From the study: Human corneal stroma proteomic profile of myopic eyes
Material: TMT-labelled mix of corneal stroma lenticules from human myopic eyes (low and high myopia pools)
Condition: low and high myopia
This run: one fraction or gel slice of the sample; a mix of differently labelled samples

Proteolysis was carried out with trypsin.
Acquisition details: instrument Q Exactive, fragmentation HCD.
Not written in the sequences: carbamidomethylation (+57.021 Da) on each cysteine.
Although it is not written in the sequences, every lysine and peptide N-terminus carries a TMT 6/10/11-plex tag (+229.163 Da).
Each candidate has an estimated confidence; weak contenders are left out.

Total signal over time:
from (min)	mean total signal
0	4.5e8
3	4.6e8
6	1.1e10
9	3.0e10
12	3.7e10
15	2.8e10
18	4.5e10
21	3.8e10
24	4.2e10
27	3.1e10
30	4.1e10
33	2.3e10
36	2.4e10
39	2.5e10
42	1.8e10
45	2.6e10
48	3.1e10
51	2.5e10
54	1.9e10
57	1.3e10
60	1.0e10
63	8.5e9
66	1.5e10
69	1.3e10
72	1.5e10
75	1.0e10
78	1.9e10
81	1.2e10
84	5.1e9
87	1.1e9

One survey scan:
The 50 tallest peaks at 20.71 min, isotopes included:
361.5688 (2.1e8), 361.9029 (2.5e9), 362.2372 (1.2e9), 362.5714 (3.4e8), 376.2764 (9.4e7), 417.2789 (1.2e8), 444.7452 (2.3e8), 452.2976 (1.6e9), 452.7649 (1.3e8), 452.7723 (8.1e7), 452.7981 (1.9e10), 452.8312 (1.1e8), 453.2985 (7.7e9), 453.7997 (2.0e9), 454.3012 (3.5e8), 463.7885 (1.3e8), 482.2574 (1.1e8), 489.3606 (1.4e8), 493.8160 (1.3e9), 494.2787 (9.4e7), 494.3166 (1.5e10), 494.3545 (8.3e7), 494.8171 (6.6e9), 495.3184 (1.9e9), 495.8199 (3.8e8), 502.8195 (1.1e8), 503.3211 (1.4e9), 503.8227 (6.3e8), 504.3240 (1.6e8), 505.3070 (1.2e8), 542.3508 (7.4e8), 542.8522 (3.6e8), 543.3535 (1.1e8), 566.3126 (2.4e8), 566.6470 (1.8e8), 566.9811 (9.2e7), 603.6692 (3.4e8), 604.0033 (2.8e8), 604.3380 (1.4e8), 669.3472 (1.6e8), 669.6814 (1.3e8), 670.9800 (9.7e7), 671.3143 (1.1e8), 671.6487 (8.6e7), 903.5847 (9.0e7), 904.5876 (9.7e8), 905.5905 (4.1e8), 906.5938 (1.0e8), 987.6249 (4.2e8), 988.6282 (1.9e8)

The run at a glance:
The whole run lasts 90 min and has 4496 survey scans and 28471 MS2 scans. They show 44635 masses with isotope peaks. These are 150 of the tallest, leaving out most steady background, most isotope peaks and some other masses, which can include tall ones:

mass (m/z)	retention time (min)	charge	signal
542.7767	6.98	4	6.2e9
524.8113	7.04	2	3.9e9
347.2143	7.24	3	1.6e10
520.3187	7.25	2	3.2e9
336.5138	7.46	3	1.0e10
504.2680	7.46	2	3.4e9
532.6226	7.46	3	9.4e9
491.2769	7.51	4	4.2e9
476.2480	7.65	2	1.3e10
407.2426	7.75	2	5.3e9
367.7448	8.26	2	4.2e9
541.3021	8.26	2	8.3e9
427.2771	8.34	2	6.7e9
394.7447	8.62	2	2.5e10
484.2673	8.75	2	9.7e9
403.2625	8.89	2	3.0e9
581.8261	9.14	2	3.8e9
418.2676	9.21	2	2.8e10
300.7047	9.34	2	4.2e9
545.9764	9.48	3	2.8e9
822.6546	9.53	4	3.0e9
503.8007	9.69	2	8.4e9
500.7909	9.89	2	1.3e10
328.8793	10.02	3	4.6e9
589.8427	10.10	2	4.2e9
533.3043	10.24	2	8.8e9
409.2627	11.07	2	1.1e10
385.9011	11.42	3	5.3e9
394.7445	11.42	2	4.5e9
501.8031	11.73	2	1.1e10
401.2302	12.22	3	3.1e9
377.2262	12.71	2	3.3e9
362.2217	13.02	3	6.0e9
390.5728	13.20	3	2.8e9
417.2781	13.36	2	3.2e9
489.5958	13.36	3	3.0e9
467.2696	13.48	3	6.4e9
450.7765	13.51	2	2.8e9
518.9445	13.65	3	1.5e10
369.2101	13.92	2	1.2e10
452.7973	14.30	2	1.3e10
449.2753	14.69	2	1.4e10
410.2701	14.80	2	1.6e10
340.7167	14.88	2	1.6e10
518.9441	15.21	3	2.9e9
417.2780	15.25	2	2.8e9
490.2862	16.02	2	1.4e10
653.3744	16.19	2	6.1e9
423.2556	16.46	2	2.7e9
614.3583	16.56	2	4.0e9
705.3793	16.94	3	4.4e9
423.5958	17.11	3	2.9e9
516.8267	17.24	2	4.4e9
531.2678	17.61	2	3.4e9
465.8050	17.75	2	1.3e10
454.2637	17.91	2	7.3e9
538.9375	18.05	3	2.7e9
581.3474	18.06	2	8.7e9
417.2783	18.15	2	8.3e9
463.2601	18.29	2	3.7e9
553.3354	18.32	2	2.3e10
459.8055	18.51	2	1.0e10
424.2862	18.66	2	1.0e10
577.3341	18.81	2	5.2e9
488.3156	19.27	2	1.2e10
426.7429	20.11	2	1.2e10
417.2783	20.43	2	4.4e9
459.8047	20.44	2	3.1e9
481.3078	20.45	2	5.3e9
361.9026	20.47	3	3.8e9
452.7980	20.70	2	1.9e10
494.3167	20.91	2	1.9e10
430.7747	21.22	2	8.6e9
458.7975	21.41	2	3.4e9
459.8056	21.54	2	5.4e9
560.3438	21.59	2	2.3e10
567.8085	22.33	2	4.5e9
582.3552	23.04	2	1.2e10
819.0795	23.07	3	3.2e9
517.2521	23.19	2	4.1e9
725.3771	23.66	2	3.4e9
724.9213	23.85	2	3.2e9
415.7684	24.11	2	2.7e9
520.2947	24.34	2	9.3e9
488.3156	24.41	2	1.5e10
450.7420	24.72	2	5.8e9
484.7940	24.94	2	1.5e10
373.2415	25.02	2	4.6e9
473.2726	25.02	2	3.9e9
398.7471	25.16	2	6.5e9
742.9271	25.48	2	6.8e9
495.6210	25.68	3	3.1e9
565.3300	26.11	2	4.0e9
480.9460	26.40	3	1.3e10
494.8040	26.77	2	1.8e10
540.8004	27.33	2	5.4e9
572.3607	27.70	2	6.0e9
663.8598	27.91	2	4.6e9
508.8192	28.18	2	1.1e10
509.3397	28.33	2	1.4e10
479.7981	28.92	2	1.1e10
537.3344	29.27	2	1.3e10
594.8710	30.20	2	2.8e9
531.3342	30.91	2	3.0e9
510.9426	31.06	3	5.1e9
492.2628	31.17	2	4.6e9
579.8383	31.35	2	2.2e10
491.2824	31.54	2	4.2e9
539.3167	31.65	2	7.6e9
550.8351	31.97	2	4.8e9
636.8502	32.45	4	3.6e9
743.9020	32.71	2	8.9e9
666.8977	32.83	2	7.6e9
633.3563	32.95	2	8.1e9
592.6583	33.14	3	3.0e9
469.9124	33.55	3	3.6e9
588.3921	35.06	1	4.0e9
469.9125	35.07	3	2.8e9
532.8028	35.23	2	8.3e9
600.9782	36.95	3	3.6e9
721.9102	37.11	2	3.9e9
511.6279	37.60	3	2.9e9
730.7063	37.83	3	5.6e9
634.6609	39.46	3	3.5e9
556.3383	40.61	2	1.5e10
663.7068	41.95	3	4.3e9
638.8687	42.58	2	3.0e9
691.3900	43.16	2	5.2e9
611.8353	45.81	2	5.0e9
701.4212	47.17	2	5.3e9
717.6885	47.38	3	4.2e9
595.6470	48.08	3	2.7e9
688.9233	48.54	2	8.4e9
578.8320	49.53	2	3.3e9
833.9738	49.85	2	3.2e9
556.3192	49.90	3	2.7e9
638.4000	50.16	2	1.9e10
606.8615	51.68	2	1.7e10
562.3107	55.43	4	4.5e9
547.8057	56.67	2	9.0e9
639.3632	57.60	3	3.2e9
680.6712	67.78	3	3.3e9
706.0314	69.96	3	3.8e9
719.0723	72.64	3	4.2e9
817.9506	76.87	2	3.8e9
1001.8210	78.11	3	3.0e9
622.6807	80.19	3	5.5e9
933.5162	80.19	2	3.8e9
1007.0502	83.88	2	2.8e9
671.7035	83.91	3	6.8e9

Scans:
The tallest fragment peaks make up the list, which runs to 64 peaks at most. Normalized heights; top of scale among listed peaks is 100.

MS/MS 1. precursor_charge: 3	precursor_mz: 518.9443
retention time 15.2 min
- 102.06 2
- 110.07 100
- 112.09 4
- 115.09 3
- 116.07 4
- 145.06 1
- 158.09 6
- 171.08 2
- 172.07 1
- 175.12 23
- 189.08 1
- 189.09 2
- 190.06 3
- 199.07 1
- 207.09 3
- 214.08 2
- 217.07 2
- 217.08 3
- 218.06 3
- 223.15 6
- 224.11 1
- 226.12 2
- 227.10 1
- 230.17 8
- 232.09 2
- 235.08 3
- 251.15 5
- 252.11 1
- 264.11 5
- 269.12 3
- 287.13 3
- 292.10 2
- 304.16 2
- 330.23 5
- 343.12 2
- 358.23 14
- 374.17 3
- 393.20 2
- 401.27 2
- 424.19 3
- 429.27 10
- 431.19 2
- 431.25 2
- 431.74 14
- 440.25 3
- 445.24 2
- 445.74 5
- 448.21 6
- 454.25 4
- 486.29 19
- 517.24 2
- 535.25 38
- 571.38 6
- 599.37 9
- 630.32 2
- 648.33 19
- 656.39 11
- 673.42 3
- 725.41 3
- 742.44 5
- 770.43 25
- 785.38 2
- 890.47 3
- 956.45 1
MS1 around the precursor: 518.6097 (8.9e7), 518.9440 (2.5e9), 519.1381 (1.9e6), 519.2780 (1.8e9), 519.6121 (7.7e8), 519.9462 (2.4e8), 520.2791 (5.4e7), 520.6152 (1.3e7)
Identified fragments: 175.12 y1, 304.16 y2, 448.21 y4, 535.25 y5, 648.33 y6, 785.38 y7, 393.20 y7++, 956.45 y9, 358.23 b1, 429.27 b2, 486.29 b3, 599.37 b4, 656.39 b5, 770.43 b6, 454.25 b7++, 158.09 y1-NH3, 287.13 y2-NH3, 374.17 y3-NH3, 431.19 y4-NH3, 517.24 y5-H2O, 630.32 y6-H2O, 890.47 b7-NH3, 445.24 b7-H2O++, 445.74 b7-NH3++, 330.23 a1, 401.27 a2, 571.38 a4, 742.44 a6, 145.06 internal SG, 172.07 internal GN, 189.09 internal SE-CO, 199.07 internal SE-H2O, 214.08 internal SGS-H2O, 217.08 internal SE, 223.15 internal HL-CO, 224.11 internal NH-CO, 232.09 internal SGS, 251.15 internal HL, 252.11 internal NH, 102.06 imm. E, 110.07 imm. H, 112.09 imm. R-NH3, 230.17 whole tag
Possible peptides:
1. QAGLGNHLSGSER (prob. 99%)
From: Transforming growth factor-beta-induced protein ig-h3 (TGFBI, Q15582)

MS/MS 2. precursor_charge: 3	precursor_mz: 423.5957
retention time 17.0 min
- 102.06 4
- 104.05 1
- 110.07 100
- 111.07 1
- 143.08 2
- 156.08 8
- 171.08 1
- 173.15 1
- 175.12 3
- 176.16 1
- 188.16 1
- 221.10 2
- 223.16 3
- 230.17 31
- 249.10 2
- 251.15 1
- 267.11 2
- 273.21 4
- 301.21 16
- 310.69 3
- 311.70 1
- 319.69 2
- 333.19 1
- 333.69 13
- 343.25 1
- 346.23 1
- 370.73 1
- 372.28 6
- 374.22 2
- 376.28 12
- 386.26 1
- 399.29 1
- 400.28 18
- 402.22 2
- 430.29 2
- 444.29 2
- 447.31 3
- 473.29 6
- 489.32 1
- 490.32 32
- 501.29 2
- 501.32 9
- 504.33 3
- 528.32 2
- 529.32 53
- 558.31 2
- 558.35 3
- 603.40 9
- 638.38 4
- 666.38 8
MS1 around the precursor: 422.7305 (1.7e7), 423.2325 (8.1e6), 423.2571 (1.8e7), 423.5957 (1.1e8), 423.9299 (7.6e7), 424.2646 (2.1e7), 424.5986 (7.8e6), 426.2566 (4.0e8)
Identified fragments: 376.28 y1, 490.32 y2, 603.40 y3, 370.73 y4++, 301.21 b1, 400.28 b2, 529.32 b3, 666.38 b4, 333.69 b4++, 473.29 y2-NH3, 273.21 a1, 372.28 a2, 501.32 a3, 638.38 a4, 223.16 internal HI-CO, 249.10 internal EH-H2O, 251.15 internal HI, 267.11 internal EH, 102.06 imm. E, 110.07 imm. H, 230.17 whole tag
Possible peptides:
1. AVEHINK (prob. 99%)
From: Alpha-enolase (ENO1, P06733)

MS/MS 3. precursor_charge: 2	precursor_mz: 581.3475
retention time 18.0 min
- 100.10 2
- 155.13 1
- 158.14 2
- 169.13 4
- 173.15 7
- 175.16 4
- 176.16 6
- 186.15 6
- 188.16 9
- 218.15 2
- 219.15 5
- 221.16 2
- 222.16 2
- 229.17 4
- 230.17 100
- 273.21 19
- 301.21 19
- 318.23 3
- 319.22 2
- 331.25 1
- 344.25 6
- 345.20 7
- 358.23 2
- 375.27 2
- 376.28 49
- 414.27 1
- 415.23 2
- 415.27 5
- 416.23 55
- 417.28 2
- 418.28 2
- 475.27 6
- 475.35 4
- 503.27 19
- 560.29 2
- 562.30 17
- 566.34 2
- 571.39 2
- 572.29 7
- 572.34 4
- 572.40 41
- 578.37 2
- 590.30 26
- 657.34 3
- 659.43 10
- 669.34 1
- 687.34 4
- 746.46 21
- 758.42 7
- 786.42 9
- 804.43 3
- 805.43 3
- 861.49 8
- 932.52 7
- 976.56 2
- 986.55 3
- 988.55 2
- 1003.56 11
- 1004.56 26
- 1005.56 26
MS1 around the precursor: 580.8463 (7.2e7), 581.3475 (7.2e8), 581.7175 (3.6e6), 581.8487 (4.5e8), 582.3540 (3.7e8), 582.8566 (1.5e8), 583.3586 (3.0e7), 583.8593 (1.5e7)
Identified fragments: 376.28 y1, 475.35 y2, 572.40 y3, 659.43 y4, 746.46 y5, 861.49 y6, 301.21 b1, 416.23 b2, 503.27 b3, 590.30 b4, 687.34 b5, 786.42 b6, 572.29 b4-H2O, 669.34 b5-H2O, 273.21 a1, 475.27 a3, 562.30 a4, 758.42 a6, 572.34 prec-H2O++, 230.17 whole tag
Possible peptides:
1. ADSSPVK (prob. 99%)
From: Immunoglobulin lambda constant 2 (IGLC2, P0DOY2) (or a close relative)

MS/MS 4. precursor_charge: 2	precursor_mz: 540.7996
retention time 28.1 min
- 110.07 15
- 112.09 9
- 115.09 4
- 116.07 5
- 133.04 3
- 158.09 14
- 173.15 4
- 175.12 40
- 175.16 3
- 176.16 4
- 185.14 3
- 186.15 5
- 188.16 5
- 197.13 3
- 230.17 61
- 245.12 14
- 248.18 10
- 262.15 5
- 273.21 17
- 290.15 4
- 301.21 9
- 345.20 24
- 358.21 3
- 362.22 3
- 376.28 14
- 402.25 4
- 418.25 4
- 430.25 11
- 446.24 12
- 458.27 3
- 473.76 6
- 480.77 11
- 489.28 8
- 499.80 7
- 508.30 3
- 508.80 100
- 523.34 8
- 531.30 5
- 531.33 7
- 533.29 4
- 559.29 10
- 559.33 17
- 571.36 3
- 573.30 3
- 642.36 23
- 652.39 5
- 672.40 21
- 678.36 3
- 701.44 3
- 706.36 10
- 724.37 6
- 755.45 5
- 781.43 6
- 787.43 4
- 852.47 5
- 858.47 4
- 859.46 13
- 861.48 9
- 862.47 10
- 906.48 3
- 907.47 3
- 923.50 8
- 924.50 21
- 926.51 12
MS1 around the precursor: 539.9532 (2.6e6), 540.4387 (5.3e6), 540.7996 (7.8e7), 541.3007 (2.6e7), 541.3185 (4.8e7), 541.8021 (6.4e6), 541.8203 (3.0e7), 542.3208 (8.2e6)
Identified fragments: 175.12 y1, 262.15 y2, 345.20 b1, 446.24 b2, 559.33 b3, 706.36 b4, 906.48 b6, 158.09 y1-NH3, 245.12 y2-NH3, 358.21 y3-NH3, 458.27 y4-CH4SO, 571.36 y5-CH4SO, 672.40 y6-CH4SO, 642.36 b4-CH4SO, 755.45 b5-CH4SO, 418.25 a2, 531.33 a3, 678.36 a4, 508.80 prec-CH4SO++, 112.09 imm. R-NH3, 230.17 whole tag
Possible peptides:
1. DTLM[Oxidation]ISR (prob. 98%)
From: Immunoglobulin gamma-1 heavy chain (P0DOX5) (or a close relative)

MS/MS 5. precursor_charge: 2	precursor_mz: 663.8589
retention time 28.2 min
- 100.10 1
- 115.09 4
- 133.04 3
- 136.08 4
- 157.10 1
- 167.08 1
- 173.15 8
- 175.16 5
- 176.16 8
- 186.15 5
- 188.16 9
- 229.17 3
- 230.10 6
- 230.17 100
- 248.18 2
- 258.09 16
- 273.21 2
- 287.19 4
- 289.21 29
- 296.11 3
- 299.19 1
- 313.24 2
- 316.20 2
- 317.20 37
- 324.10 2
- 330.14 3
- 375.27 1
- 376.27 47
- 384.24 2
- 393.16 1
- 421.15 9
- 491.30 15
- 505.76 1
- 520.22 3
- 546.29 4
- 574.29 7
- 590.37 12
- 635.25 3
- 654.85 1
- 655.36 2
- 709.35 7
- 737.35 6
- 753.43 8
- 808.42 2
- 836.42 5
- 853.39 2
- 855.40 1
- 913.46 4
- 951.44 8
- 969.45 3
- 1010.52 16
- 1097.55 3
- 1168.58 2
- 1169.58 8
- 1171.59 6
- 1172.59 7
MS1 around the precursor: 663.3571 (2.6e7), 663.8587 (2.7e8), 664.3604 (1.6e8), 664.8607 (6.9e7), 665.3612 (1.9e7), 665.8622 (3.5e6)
Identified fragments: 376.27 y1, 491.30 y2, 590.37 y3, 753.43 y4, 913.46 y5, 1010.52 y6, 505.76 y6++, 317.20 b1, 574.29 b3, 737.35 b4, 836.42 b5, 951.44 b6, 289.21 a1, 546.29 a3, 709.35 a4, 808.42 a5, 654.85 prec-H2O++, 230.10 internal PC-CO, 258.09 internal PC, 296.11 internal CY-CO, 324.10 internal CY, 421.15 internal PCY, 520.22 internal PCYV, 635.25 internal PCYVD, 133.04 imm. C(cam), 136.08 imm. Y, 230.17 whole tag, 655.36 prec-H2O++ isotope
Possible peptides:
1. SPCYVDK (prob. 99%)
From: Aldehyde dehydrogenase, dimeric NADP-preferring (ALDH3A1, P30838)

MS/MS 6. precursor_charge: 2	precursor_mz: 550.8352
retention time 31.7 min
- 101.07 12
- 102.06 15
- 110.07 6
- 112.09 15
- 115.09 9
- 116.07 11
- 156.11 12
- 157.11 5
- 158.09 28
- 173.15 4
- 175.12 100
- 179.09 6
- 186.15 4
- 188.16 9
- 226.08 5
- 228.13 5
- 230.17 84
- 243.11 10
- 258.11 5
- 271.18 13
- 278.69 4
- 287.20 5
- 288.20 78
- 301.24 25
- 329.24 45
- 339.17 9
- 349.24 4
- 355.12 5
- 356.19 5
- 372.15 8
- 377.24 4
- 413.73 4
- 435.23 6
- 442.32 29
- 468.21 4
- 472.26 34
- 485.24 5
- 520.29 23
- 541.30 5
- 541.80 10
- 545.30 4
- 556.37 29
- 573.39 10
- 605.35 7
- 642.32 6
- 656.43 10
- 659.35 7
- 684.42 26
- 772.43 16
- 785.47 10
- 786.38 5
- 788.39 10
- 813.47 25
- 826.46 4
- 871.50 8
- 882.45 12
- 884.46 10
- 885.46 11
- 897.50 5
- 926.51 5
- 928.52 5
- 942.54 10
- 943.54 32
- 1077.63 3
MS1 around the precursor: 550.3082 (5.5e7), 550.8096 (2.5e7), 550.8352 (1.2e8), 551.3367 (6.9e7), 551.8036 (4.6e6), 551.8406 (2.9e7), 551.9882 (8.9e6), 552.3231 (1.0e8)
Identified fragments: 175.12 y1, 288.20 y2, 545.30 y4, 659.35 y5, 772.43 y6, 329.24 b1, 442.32 b2, 556.37 b3, 684.42 b4, 813.47 b5, 157.11 y1-H2O, 158.09 y1-NH3, 271.18 y2-NH3, 642.32 y5-NH3, 301.24 a1, 656.43 a4, 785.47 a5, 228.13 internal LN, 243.11 internal NQ, 258.11 internal QE, 356.19 internal LNQ, 372.15 internal NQE, 485.24 internal LNQE, 101.07 imm. Q, 102.06 imm. E, 112.09 imm. R-NH3, 230.17 whole tag
Possible peptides:
1. VLNQELR (prob. 99%)
From: Apolipoprotein D (APOD, P05090)

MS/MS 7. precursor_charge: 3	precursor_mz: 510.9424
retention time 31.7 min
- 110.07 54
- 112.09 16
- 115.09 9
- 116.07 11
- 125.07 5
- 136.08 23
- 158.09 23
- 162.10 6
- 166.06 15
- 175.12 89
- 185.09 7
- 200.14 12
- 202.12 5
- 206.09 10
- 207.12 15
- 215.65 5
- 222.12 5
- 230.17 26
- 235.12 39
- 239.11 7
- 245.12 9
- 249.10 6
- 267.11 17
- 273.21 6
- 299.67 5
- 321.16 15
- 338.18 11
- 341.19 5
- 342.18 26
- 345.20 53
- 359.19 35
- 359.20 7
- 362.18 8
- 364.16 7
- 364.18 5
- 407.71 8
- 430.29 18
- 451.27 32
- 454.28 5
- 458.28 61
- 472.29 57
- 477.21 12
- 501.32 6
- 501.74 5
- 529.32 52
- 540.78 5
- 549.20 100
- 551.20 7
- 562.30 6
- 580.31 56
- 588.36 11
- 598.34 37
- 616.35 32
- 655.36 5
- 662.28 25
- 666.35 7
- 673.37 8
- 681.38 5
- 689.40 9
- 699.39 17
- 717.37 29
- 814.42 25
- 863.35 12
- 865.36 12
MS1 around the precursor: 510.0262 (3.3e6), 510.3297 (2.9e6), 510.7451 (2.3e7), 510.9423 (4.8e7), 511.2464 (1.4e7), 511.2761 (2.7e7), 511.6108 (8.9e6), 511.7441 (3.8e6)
Identified fragments: 175.12 y1, 338.18 y2, 451.27 y3, 580.31 y4, 717.37 y5, 359.19 y5++, 814.42 y6, 407.71 y6++, 345.20 b1, 458.28 b2, 529.32 b3, 616.35 b4, 540.78 b8++, 158.09 y1-NH3, 321.16 y2-NH3, 562.30 y4-H2O, 598.34 b4-H2O, 699.39 b5-H2O, 430.29 a2, 501.32 a3, 588.36 a4, 207.12 internal PH-CO, 235.12 internal PH, 239.11 internal HE-CO, 249.10 internal HE-H2O, 267.11 internal HE, 364.16 internal PHE, 110.07 imm. H, 112.09 imm. R-NH3, 136.08 imm. Y, 230.17 whole tag
Possible peptides:
1. DIASTPHELYR (prob. 99%)
From: Collagen alpha-2(VI) chain (COL6A2, P12110)

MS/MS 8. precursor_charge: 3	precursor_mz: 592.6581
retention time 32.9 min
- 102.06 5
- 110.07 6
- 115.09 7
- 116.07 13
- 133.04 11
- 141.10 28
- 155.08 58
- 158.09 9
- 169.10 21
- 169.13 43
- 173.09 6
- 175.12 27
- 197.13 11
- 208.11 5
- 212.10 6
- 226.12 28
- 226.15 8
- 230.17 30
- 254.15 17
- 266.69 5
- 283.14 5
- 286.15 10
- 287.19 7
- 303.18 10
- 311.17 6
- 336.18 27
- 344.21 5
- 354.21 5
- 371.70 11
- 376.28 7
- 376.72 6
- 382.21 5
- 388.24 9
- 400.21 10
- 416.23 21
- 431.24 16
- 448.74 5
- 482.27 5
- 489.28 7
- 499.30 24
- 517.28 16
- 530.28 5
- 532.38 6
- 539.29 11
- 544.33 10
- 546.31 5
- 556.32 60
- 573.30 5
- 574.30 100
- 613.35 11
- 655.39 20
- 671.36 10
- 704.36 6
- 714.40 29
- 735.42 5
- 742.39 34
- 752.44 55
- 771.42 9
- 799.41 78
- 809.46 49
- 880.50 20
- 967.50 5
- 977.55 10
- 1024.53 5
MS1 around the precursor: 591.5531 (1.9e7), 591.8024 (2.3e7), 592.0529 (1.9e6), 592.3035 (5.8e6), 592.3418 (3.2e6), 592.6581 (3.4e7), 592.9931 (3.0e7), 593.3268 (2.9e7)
Identified fragments: 175.12 y1, 303.18 y3, 499.30 y5, 556.32 y6, 655.39 y7, 752.44 y8, 376.72 y8++, 809.46 y9, 880.50 y10, 977.55 y11, 489.28 y11++, 287.19 b1, 416.23 b2, 517.28 b3, 574.30 b4, 671.36 b5, 742.39 b6, 799.41 b7, 967.50 b9, 1024.53 b10, 158.09 y1-NH3, 286.15 y3-NH3, 482.27 y5-NH3, 539.29 y6-NH3, 735.42 y8-NH3, 388.24 a2, 546.31 a4, 714.40 a6, 771.42 a7, 141.10 internal PA-CO, 155.08 internal GP, 169.10 internal PA, 169.13 internal PV-CO, 197.13 internal PV, 226.12 internal GPA, 254.15 internal GPV, 283.14 internal GPAG, 311.17 internal GPVG, 102.06 imm. E, 230.17 whole tag
Possible peptides:
1. GETGPAGPAGPVGPVGAR (prob. 99%)
From: Collagen alpha-1(I) chain (COL1A1, P02452)

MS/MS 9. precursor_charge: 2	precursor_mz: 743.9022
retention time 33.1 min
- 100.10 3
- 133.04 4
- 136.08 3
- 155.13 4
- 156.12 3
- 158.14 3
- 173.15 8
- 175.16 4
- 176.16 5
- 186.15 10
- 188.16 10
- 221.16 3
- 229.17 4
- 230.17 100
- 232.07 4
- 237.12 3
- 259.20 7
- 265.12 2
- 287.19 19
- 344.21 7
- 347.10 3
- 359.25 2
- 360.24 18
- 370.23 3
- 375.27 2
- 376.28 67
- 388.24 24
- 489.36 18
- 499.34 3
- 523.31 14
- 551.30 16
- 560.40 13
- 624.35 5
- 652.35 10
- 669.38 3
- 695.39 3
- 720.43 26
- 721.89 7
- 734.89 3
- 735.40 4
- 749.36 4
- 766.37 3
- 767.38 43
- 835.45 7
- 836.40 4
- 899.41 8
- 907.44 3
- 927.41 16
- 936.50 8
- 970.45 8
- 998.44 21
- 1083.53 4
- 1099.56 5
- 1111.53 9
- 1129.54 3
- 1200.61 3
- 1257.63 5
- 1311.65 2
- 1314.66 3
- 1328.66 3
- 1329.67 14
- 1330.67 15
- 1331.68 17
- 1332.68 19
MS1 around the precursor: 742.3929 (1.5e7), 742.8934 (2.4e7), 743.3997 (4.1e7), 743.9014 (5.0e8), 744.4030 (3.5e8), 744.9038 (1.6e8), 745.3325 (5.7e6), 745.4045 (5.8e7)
Identified fragments: 376.28 y1, 489.36 y2, 560.40 y3, 720.43 y4, 835.45 y5, 936.50 y6, 1099.56 y7, 1200.61 y8, 287.19 b1, 388.24 b2, 551.30 b3, 652.35 b4, 767.38 b5, 927.41 b6, 998.44 b7, 1111.53 b8, 359.25 y1-NH3, 370.23 b2-H2O, 749.36 b5-H2O, 259.20 a1, 360.24 a2, 523.31 a3, 624.35 a4, 899.41 a6, 970.45 a7, 1083.53 a8, 734.89 prec-H2O++, 232.07 internal CA, 237.12 internal TY-CO, 265.12 internal TY, 347.10 internal DCA, 133.04 imm. C(cam), 136.08 imm. Y, 230.17 whole tag, 735.40 prec-H2O++ isotope
Possible peptides:
1. GTYTDCAIK (prob. 99%)
From: Collagen alpha-1(VI) chain (COL6A1, P12109)

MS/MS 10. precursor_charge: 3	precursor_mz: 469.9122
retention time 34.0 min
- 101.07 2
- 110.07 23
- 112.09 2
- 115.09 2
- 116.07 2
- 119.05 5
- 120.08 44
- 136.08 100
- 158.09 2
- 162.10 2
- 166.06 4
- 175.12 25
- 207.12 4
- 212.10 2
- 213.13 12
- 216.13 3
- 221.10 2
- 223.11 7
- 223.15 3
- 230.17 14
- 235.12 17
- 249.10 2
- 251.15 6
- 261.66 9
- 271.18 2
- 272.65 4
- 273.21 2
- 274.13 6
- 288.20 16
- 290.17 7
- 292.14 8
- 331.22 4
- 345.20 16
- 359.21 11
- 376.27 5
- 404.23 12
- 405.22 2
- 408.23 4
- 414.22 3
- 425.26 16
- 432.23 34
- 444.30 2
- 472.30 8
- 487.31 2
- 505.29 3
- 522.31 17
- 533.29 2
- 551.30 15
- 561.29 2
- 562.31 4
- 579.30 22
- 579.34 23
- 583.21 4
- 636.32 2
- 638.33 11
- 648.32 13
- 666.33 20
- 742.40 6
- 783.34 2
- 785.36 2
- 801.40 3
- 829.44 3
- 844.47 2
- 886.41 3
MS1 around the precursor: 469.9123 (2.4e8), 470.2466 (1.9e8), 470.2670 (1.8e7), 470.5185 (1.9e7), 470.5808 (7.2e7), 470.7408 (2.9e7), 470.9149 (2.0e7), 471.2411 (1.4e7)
Identified fragments: 175.12 y1, 288.20 y2, 425.26 y3, 213.13 y3++, 522.31 y4, 261.66 y4++, 579.34 y5, 290.17 y5++, 742.40 y6, 829.44 y7, 345.20 b1, 432.23 b2, 579.30 b3, 666.33 b4, 886.41 b6, 158.09 y1-NH3, 271.18 y2-NH3, 408.23 y3-NH3, 505.29 y4-NH3, 562.31 y5-NH3, 414.22 b2-H2O, 561.29 b3-H2O, 648.32 b4-H2O, 404.23 a2, 551.30 a3, 638.33 a4, 207.12 internal PH-CO, 223.15 internal HL-CO, 235.12 internal PH, 251.15 internal HL, 292.14 internal GPH, 405.22 internal GPHL, 110.07 imm. H, 112.09 imm. R-NH3, 120.08 imm. F, 136.08 imm. Y, 230.17 whole tag
Possible peptides:
1. DSFSYGPHLR (prob. 99%)
From: Keratocan (KERA, O60938)

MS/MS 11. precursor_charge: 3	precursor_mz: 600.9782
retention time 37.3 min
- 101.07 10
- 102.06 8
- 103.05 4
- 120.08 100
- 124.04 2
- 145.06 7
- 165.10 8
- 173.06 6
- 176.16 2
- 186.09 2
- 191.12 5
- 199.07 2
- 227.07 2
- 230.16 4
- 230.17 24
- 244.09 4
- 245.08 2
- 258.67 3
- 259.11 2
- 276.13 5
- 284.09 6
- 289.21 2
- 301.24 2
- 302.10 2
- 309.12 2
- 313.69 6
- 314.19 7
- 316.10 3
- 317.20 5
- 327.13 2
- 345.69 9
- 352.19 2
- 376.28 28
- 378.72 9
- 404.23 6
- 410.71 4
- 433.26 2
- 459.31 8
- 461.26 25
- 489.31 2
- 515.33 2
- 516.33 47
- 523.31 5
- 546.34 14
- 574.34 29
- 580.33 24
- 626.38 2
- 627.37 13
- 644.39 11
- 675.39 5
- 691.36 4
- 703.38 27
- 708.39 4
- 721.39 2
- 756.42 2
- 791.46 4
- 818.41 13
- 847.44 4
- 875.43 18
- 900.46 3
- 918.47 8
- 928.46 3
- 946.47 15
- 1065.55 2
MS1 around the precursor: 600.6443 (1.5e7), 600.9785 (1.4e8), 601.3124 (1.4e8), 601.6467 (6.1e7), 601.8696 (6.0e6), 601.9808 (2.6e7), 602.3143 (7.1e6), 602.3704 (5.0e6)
Identified fragments: 376.28 y1, 523.31 y2, 580.33 y3, 708.39 y4, 317.20 b1, 404.23 b2, 461.26 b3, 574.34 b4, 703.38 b5, 818.41 b6, 875.43 b7, 946.47 b8, 459.31 y2-CH4SO, 516.33 y3-CH4SO, 644.39 y4-CH4SO, 691.36 y4-NH3, 791.46 y5-CH4SO, 928.46 b8-H2O, 289.21 a1, 433.26 a3, 546.34 a4, 675.39 a5, 847.44 a7, 918.47 a8, 145.06 internal SG, 173.06 internal N[Deamidated]G, 186.09 internal QG, 227.07 internal EN[Deamidated]-H2O, 244.09 internal N[Deamidated]GA, 245.08 internal EN[Deamidated], 276.13 internal FQ, 284.09 internal EN[Deamidated]G-H2O, 302.10 internal EN[Deamidated]G, 101.07 imm. Q, 102.06 imm. E, 120.08 imm. F, 230.17 whole tag
Possible peptides:
1. SSGIEN[Deamidated]GAFQGM[Oxidation]K (prob. 99%)
From: Decorin (DCN, P07585)

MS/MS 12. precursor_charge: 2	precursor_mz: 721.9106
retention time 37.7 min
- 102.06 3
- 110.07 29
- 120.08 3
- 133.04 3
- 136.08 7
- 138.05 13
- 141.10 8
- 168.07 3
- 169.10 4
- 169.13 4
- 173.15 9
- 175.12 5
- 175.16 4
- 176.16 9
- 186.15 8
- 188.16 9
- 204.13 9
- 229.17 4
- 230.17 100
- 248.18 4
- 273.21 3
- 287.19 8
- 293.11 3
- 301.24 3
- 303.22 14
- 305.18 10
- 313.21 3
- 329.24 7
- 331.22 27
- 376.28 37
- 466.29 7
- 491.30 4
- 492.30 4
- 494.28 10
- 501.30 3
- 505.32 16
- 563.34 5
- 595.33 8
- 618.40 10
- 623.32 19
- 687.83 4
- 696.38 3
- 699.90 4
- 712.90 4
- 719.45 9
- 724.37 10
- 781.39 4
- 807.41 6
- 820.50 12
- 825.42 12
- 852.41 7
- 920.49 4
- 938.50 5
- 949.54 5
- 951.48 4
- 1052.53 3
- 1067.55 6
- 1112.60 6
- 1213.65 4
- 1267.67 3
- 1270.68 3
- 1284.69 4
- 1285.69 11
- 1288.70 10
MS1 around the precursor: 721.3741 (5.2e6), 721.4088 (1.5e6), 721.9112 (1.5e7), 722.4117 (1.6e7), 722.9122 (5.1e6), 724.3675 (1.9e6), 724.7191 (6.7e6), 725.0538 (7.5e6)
Identified fragments: 376.28 y1, 505.32 y2, 618.40 y3, 719.45 y4, 820.50 y5, 949.54 y6, 1112.60 y7, 331.22 b1, 494.28 b2, 623.32 b3, 724.37 b4, 825.42 b5, 938.50 b6, 1067.55 b7, 807.41 b5-H2O, 920.49 b6-H2O, 303.22 a1, 466.29 a2, 595.33 a3, 696.38 a4, 712.90 prec-H2O++, 293.11 internal YE, 102.06 imm. E, 136.08 imm. Y, 230.17 whole tag
Possible peptides:
1. TYETTLEK (prob. 99%)
From: Albumin (ALB, P02768)

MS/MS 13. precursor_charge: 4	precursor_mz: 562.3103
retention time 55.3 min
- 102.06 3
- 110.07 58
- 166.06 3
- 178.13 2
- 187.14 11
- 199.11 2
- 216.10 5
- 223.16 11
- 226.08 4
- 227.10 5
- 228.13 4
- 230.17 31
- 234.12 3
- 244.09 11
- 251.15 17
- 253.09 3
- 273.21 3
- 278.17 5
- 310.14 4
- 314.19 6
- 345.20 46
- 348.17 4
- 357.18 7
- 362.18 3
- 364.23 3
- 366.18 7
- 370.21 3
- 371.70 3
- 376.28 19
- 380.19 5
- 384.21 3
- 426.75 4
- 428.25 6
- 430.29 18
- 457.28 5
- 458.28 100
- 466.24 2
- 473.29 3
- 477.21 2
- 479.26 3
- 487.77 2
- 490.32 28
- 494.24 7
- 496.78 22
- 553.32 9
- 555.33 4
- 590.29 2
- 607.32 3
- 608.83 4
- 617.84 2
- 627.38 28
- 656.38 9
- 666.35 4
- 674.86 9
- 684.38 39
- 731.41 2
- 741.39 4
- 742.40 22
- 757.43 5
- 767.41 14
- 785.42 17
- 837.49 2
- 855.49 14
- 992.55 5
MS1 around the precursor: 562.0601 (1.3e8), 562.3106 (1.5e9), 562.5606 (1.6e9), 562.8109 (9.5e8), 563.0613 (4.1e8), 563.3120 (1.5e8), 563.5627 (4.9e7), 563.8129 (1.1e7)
Identified fragments: 376.28 y1, 490.32 y2, 627.38 y3, 314.19 y3++, 742.40 y4, 371.70 y4++, 855.49 y5, 428.25 y5++, 992.55 y6, 496.78 y6++, 553.32 y7++, 617.84 y8++, 674.86 y9++, 731.41 y10++, 345.20 b1, 458.28 b2, 555.33 b3, 684.38 b4, 785.42 b5, 473.29 y2-NH3, 487.77 y6-H2O++, 608.83 y8-H2O++, 666.35 y9-NH3++, 767.41 b5-H2O, 430.29 a2, 656.38 a4, 757.43 a5, 199.11 internal PE-CO, 216.10 internal NE-CO, 223.16 internal LH-CO, 226.08 internal NE-H2O, 227.10 internal PE, 228.13 internal LN, 244.09 internal NE, 251.15 internal LH, 253.09 internal DH, 357.18 internal LNE, 362.18 internal ELH-H2O, 364.23 internal LHL, 366.18 internal HLD, 380.19 internal ELH, 479.26 internal LHLD, 494.24 internal NELH, 102.06 imm. E, 110.07 imm. H, 230.17 whole tag
Possible peptides:
1. DLPETLNELHLDHNK (prob. 99%)
From: Biglycan (BGN, P21810)

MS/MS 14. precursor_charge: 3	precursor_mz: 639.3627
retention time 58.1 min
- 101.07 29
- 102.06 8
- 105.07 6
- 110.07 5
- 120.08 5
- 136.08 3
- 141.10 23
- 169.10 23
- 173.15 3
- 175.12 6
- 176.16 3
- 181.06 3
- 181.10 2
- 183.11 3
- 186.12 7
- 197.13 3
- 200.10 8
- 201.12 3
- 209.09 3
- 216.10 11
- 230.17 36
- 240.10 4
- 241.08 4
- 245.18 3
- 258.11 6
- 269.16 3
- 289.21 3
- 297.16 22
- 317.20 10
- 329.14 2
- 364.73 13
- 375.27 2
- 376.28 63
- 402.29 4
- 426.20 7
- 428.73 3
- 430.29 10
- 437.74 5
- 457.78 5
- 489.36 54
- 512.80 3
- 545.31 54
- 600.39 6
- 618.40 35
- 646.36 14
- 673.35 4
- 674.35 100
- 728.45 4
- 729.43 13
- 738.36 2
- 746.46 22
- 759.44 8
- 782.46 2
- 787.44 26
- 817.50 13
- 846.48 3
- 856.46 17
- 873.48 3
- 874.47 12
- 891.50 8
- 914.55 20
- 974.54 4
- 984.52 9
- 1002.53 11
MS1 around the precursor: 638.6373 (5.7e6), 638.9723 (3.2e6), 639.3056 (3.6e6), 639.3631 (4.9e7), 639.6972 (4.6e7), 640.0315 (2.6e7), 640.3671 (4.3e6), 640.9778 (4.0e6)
Identified fragments: 376.28 y1, 489.36 y2, 245.18 y2++, 618.40 y3, 746.46 y4, 817.50 y5, 914.55 y6, 457.78 y6++, 317.20 b1, 430.29 b2, 545.31 b3, 674.35 b4, 787.44 b5, 874.47 b6, 1002.53 b7, 600.39 y3-H2O, 728.45 y4-H2O, 729.43 y4-NH3, 364.73 y4-H2O++, 512.80 y7-H2O++, 856.46 b6-H2O, 984.52 b7-H2O, 289.21 a1, 402.29 a2, 646.36 a4, 759.44 a5, 846.48 a6, 974.54 a7, 141.10 internal PA-CO, 169.10 internal PA, 183.11 internal IS-H2O, 200.10 internal AQ, 201.12 internal IS, 216.10 internal SQ, 240.10 internal QE-H2O, 258.11 internal QE, 297.16 internal QPA, 329.14 internal AQE, 426.20 internal PAQE, 101.07 imm. Q, 102.06 imm. E, 230.17 whole tag
Possible peptides:
1. SLDEISQPAQELK (prob. 99%)
From: Collagen alpha-3(VI) chain (COL6A3, P12111)

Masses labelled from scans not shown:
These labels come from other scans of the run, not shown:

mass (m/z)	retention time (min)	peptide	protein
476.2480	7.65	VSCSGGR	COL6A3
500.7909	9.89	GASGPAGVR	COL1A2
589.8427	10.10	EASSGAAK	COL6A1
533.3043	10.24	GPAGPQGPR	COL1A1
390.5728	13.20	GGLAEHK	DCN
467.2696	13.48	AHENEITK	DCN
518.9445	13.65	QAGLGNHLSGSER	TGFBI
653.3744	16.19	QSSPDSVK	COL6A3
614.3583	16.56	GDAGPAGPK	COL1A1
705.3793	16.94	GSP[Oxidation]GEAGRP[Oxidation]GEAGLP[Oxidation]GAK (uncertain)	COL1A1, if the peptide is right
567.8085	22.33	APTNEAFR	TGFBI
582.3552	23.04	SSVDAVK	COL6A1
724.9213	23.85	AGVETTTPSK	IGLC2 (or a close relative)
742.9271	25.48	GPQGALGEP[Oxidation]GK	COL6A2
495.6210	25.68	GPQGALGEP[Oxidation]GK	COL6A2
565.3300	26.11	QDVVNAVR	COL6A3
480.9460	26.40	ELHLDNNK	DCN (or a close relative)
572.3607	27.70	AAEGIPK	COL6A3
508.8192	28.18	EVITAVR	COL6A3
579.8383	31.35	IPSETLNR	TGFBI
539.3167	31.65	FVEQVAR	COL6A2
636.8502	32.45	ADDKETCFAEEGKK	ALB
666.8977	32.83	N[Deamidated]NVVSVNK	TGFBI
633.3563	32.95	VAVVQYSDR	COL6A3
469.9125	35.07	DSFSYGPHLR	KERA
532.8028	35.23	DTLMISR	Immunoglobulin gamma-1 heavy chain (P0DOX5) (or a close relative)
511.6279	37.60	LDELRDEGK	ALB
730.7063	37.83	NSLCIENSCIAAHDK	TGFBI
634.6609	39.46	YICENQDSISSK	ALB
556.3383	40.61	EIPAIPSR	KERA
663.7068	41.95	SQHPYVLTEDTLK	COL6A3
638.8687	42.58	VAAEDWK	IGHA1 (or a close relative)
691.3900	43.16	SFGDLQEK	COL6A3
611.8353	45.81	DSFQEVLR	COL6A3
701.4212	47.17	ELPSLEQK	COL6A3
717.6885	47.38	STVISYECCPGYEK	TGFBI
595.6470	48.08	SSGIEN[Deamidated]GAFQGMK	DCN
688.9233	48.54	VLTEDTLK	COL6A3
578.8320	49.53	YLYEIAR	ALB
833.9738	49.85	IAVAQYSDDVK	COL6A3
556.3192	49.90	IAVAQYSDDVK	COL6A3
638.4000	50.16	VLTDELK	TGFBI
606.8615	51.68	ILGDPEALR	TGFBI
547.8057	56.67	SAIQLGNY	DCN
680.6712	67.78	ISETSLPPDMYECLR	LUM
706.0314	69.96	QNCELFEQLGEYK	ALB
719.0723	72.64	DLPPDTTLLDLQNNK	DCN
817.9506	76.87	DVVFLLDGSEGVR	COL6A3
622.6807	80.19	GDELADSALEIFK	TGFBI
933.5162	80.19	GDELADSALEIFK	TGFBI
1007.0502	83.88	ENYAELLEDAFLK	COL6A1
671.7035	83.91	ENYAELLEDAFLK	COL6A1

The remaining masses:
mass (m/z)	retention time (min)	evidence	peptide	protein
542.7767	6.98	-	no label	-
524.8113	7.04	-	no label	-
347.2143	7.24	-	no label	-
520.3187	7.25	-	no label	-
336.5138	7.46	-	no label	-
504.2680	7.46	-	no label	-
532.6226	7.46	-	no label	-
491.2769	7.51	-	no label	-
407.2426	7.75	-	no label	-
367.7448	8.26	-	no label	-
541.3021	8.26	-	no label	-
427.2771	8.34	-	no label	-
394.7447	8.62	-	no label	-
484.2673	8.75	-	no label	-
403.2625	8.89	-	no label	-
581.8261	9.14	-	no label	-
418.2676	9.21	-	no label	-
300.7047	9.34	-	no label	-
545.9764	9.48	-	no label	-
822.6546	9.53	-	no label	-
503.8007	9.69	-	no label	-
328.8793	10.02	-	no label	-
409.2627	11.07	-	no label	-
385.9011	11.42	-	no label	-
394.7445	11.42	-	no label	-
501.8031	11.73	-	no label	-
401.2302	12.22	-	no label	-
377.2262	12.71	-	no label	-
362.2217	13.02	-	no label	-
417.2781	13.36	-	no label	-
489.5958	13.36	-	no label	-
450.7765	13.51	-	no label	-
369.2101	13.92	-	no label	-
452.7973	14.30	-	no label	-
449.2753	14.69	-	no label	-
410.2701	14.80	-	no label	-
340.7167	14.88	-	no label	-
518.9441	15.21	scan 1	QAGLGNHLSGSER	TGFBI
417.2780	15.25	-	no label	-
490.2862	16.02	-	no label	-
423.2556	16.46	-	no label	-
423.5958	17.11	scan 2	AVEHINK	ENO1
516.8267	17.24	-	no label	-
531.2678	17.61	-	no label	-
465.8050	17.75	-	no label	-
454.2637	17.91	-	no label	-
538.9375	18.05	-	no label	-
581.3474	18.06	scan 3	ADSSPVK	IGLC2 (or a close relative)
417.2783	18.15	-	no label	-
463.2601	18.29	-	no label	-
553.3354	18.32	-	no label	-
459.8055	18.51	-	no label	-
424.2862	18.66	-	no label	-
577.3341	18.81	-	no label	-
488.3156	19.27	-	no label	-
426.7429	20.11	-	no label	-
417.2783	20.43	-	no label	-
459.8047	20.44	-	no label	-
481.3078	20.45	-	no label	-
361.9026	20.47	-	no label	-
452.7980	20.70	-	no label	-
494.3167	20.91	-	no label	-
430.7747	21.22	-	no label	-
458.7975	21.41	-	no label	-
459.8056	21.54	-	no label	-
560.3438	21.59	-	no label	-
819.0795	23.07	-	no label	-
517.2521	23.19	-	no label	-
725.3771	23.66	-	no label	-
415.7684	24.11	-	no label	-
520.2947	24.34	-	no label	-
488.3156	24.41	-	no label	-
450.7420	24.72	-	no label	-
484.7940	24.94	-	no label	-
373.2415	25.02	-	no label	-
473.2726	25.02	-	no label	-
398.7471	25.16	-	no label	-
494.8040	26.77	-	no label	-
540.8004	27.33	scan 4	DTLM[Oxidation]ISR	Immunoglobulin gamma-1 heavy chain (P0DOX5) (or a close relative)
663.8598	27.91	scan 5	SPCYVDK	ALDH3A1
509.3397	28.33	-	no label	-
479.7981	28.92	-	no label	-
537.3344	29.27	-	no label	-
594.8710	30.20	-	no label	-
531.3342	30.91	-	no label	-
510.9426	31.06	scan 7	DIASTPHELYR	COL6A2
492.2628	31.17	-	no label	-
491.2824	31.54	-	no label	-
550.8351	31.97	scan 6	VLNQELR	APOD
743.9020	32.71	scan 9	GTYTDCAIK	COL6A1
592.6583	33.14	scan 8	GETGPAGPAGPVGPVGAR	COL1A1
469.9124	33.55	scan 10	DSFSYGPHLR	KERA
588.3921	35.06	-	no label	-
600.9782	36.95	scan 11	SSGIEN[Deamidated]GAFQGM[Oxidation]K	DCN
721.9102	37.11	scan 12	TYETTLEK	ALB
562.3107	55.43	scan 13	DLPETLNELHLDHNK	BGN
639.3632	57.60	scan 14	SLDEISQPAQELK	COL6A3
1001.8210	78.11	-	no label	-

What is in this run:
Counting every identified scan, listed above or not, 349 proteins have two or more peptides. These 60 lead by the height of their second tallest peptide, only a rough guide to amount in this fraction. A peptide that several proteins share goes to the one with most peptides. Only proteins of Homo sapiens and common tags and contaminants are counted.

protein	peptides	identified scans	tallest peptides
Transforming growth factor-beta-induced protein ig-h3 (TGFBI, Q15582)	66	242	2.2e10 1.9e10 1.7e10
Collagen alpha-3(VI) chain (COL6A3, P12111)	164	473	1.3e10 1.1e10 8.4e9
Decorin (DCN, P07585)	16	105	1.3e10 9.0e9 6.4e9
Collagen alpha-1(VI) chain (COL6A1, P12109)	68	181	1.2e10 8.9e9 6.8e9
Collagen alpha-2(VI) chain (COL6A2, P12110)	38	136	7.6e9 6.8e9 5.1e9
Collagen alpha-1(I) chain (COL1A1, P02452)	33	87	8.8e9 4.4e9 4.0e9
Albumin (ALB, P02768)	45	133	7.6e9 3.9e9 3.8e9
Keratocan (KERA, O60938)	18	41	1.5e10 3.6e9 1.3e9
Lumican (LUM, P51884)	19	81	4.0e9 3.3e9 2.0e9
Immunoglobulin lambda constant 2 (IGLC2, P0DOY2) (or a close relative)	6	19	8.7e9 3.2e9 9.4e8
Collagen alpha-2(I) chain (COL1A2, P08123)	33	77	1.3e10 2.6e9 2.4e9
Apolipoprotein D (APOD, P05090)	7	29	4.8e9 2.6e9 1.0e9
Aldehyde dehydrogenase, dimeric NADP-preferring (ALDH3A1, P30838)	18	43	4.6e9 2.4e9 2.2e9
Alpha-enolase (ENO1, P06733)	12	34	2.9e9 2.4e9 3.8e8
Collagen alpha-1(XII) chain (COL12A1, Q99715)	102	211	1.6e9 1.4e9 1.4e9
Immunoglobulin gamma-1 heavy chain (P0DOX5)	19	50	8.3e9 1.4e9 1.2e9
Serotransferrin (TF, P02787)	26	48	2.2e9 1.3e9 8.8e8
Biglycan (BGN, P21810)	8	31	4.5e9 1.3e9 2.6e8
Apolipoprotein A-I (APOA1, P02647)	10	18	1.7e9 1.0e9 5.2e8
Trypsin (P00761, Sus scrofa), a common contaminant	5	12	2.0e9 9.8e8 3.1e8
Annexin A2 (ANXA2, P07355)	14	31	1.0e9 9.5e8 7.6e8
Pigment epithelium-derived factor (SERPINF1, P36955)	11	23	1.6e9 9.1e8 5.6e8
Angiopoietin-related protein 7 (ANGPTL7, O43827)	12	28	9.7e8 8.8e8 3.0e8
Collagen alpha-1(V) chain (COL5A1, P20908)	8	13	9.7e8 8.7e8 1.1e8
Immunoglobulin lambda-1 light chain (P0DOX8) (or a close relative)	2	6	1.2e9 8.7e8
Vimentin (VIM, P08670)	21	46	1.2e9 7.5e8 7.1e8
MAM domain-containing protein 2 (MAMDC2, Q7Z304)	21	38	1.8e9 6.6e8 6.1e8
Gelsolin (GSN, P06396)	19	34	9.9e8 6.5e8 2.4e8
Prelamin-A/C (LMNA, P02545)	15	25	6.9e8 6.0e8 1.3e8
Thrombospondin-4 (THBS4, P35443)	10	41	9.7e8 5.6e8 4.5e8
Glyceraldehyde-3-phosphate dehydrogenase (GAPDH, P04406)	7	13	5.7e8 5.4e8 2.7e8
Clusterin (CLU, P10909)	10	19	1.2e9 5.3e8 3.1e8
Complement C3 (C3, P01024)	42	73	7.2e8 4.6e8 3.9e8
Lysozyme C (LYZ, P61626)	6	10	6.6e8 4.5e8 1.6e8
Complement factor H (CFH, P08603)	24	40	6.3e8 4.2e8 2.0e8
Alpha-1-antitrypsin (SERPINA1, P01009)	10	18	8.1e8 3.9e8 2.0e8
Neuroblast differentiation-associated protein AHNAK (AHNAK, Q09666)	58	81	3.9e8 3.7e8 1.7e8
Lipocalin-1 (LCN1, P31025)	5	9	3.8e8 3.6e8 5.8e7
Plectin (PLEC, Q15149)	43	46	6.2e8 2.7e8 6.6e7
Alpha-1-acid glycoprotein 2 (ORM2, P19652)	5	6	3.8e8 2.6e8 1.8e7
Annexin A5 (ANXA5, P08758)	10	14	2.9e8 2.4e8 1.8e8
Pyruvate kinase PKM (PKM, P14618)	16	28	3.0e8 2.3e8 1.9e8
L-lactate dehydrogenase A chain (LDHA, P00338)	7	12	4.2e8 2.3e8 1.2e8
Complement C4-A (C4A, P0C0L4) (or a close relative)	22	30	7.6e8 2.1e8 2.1e8
Histone H4 (H4C1, P62805)	2	5	1.4e9 2.1e8
Extracellular matrix protein 1 (ECM1, Q16610)	8	11	2.0e8 1.9e8 1.7e8
Serum amyloid P-component (APCS, P02743)	3	5	2.0e8 1.9e8 4.0e7
Actin, cytoplasmic 2 (ACTG1, P63261) (or a close relative)	9	19	5.5e8 1.8e8 1.2e8
Coagulation factor XIII A chain (F13A1, P00488)	8	13	2.9e8 1.7e8 5.6e7
Procollagen C-endopeptidase enhancer 1 (PCOLCE, Q15113)	9	11	1.8e8 1.7e8 1.5e8
Peptidyl-prolyl cis-trans isomerase A (PPIA, P62937)	5	7	5.6e8 1.7e8 4.5e7
Immunoglobulin heavy constant gamma 3 (IGHG3, P01860)	3	7	2.1e9 1.6e8 3.4e7
Collagen alpha-2(V) chain (COL5A2, P05997)	5	12	4.9e8 1.5e8 1.3e8
Transthyretin (TTR, P02766)	3	6	2.3e8 1.5e8 1.1e7
Non-histone chromosomal protein HMG-17 (HMGN2, P05204)	2	4	2.1e8 1.5e8
Complement component C8 beta chain (C8B, P07358)	6	10	1.9e8 1.4e8 1.3e8
Transketolase (TKT, P29401)	8	9	1.9e8 1.4e8 9.7e7
CD9 antigen (CD9, P21926)	3	4	1.4e8 1.4e8 7.8e7
Isoform 2 of Tropomyosin alpha-3 chain (TPM3, P06753-2)	8	10	2.2e8 1.3e8 1.6e7
Tubulin alpha-1A chain (TUBA1A, Q71U36) (or a close relative)	5	8	2.9e8 1.3e8 1.1e8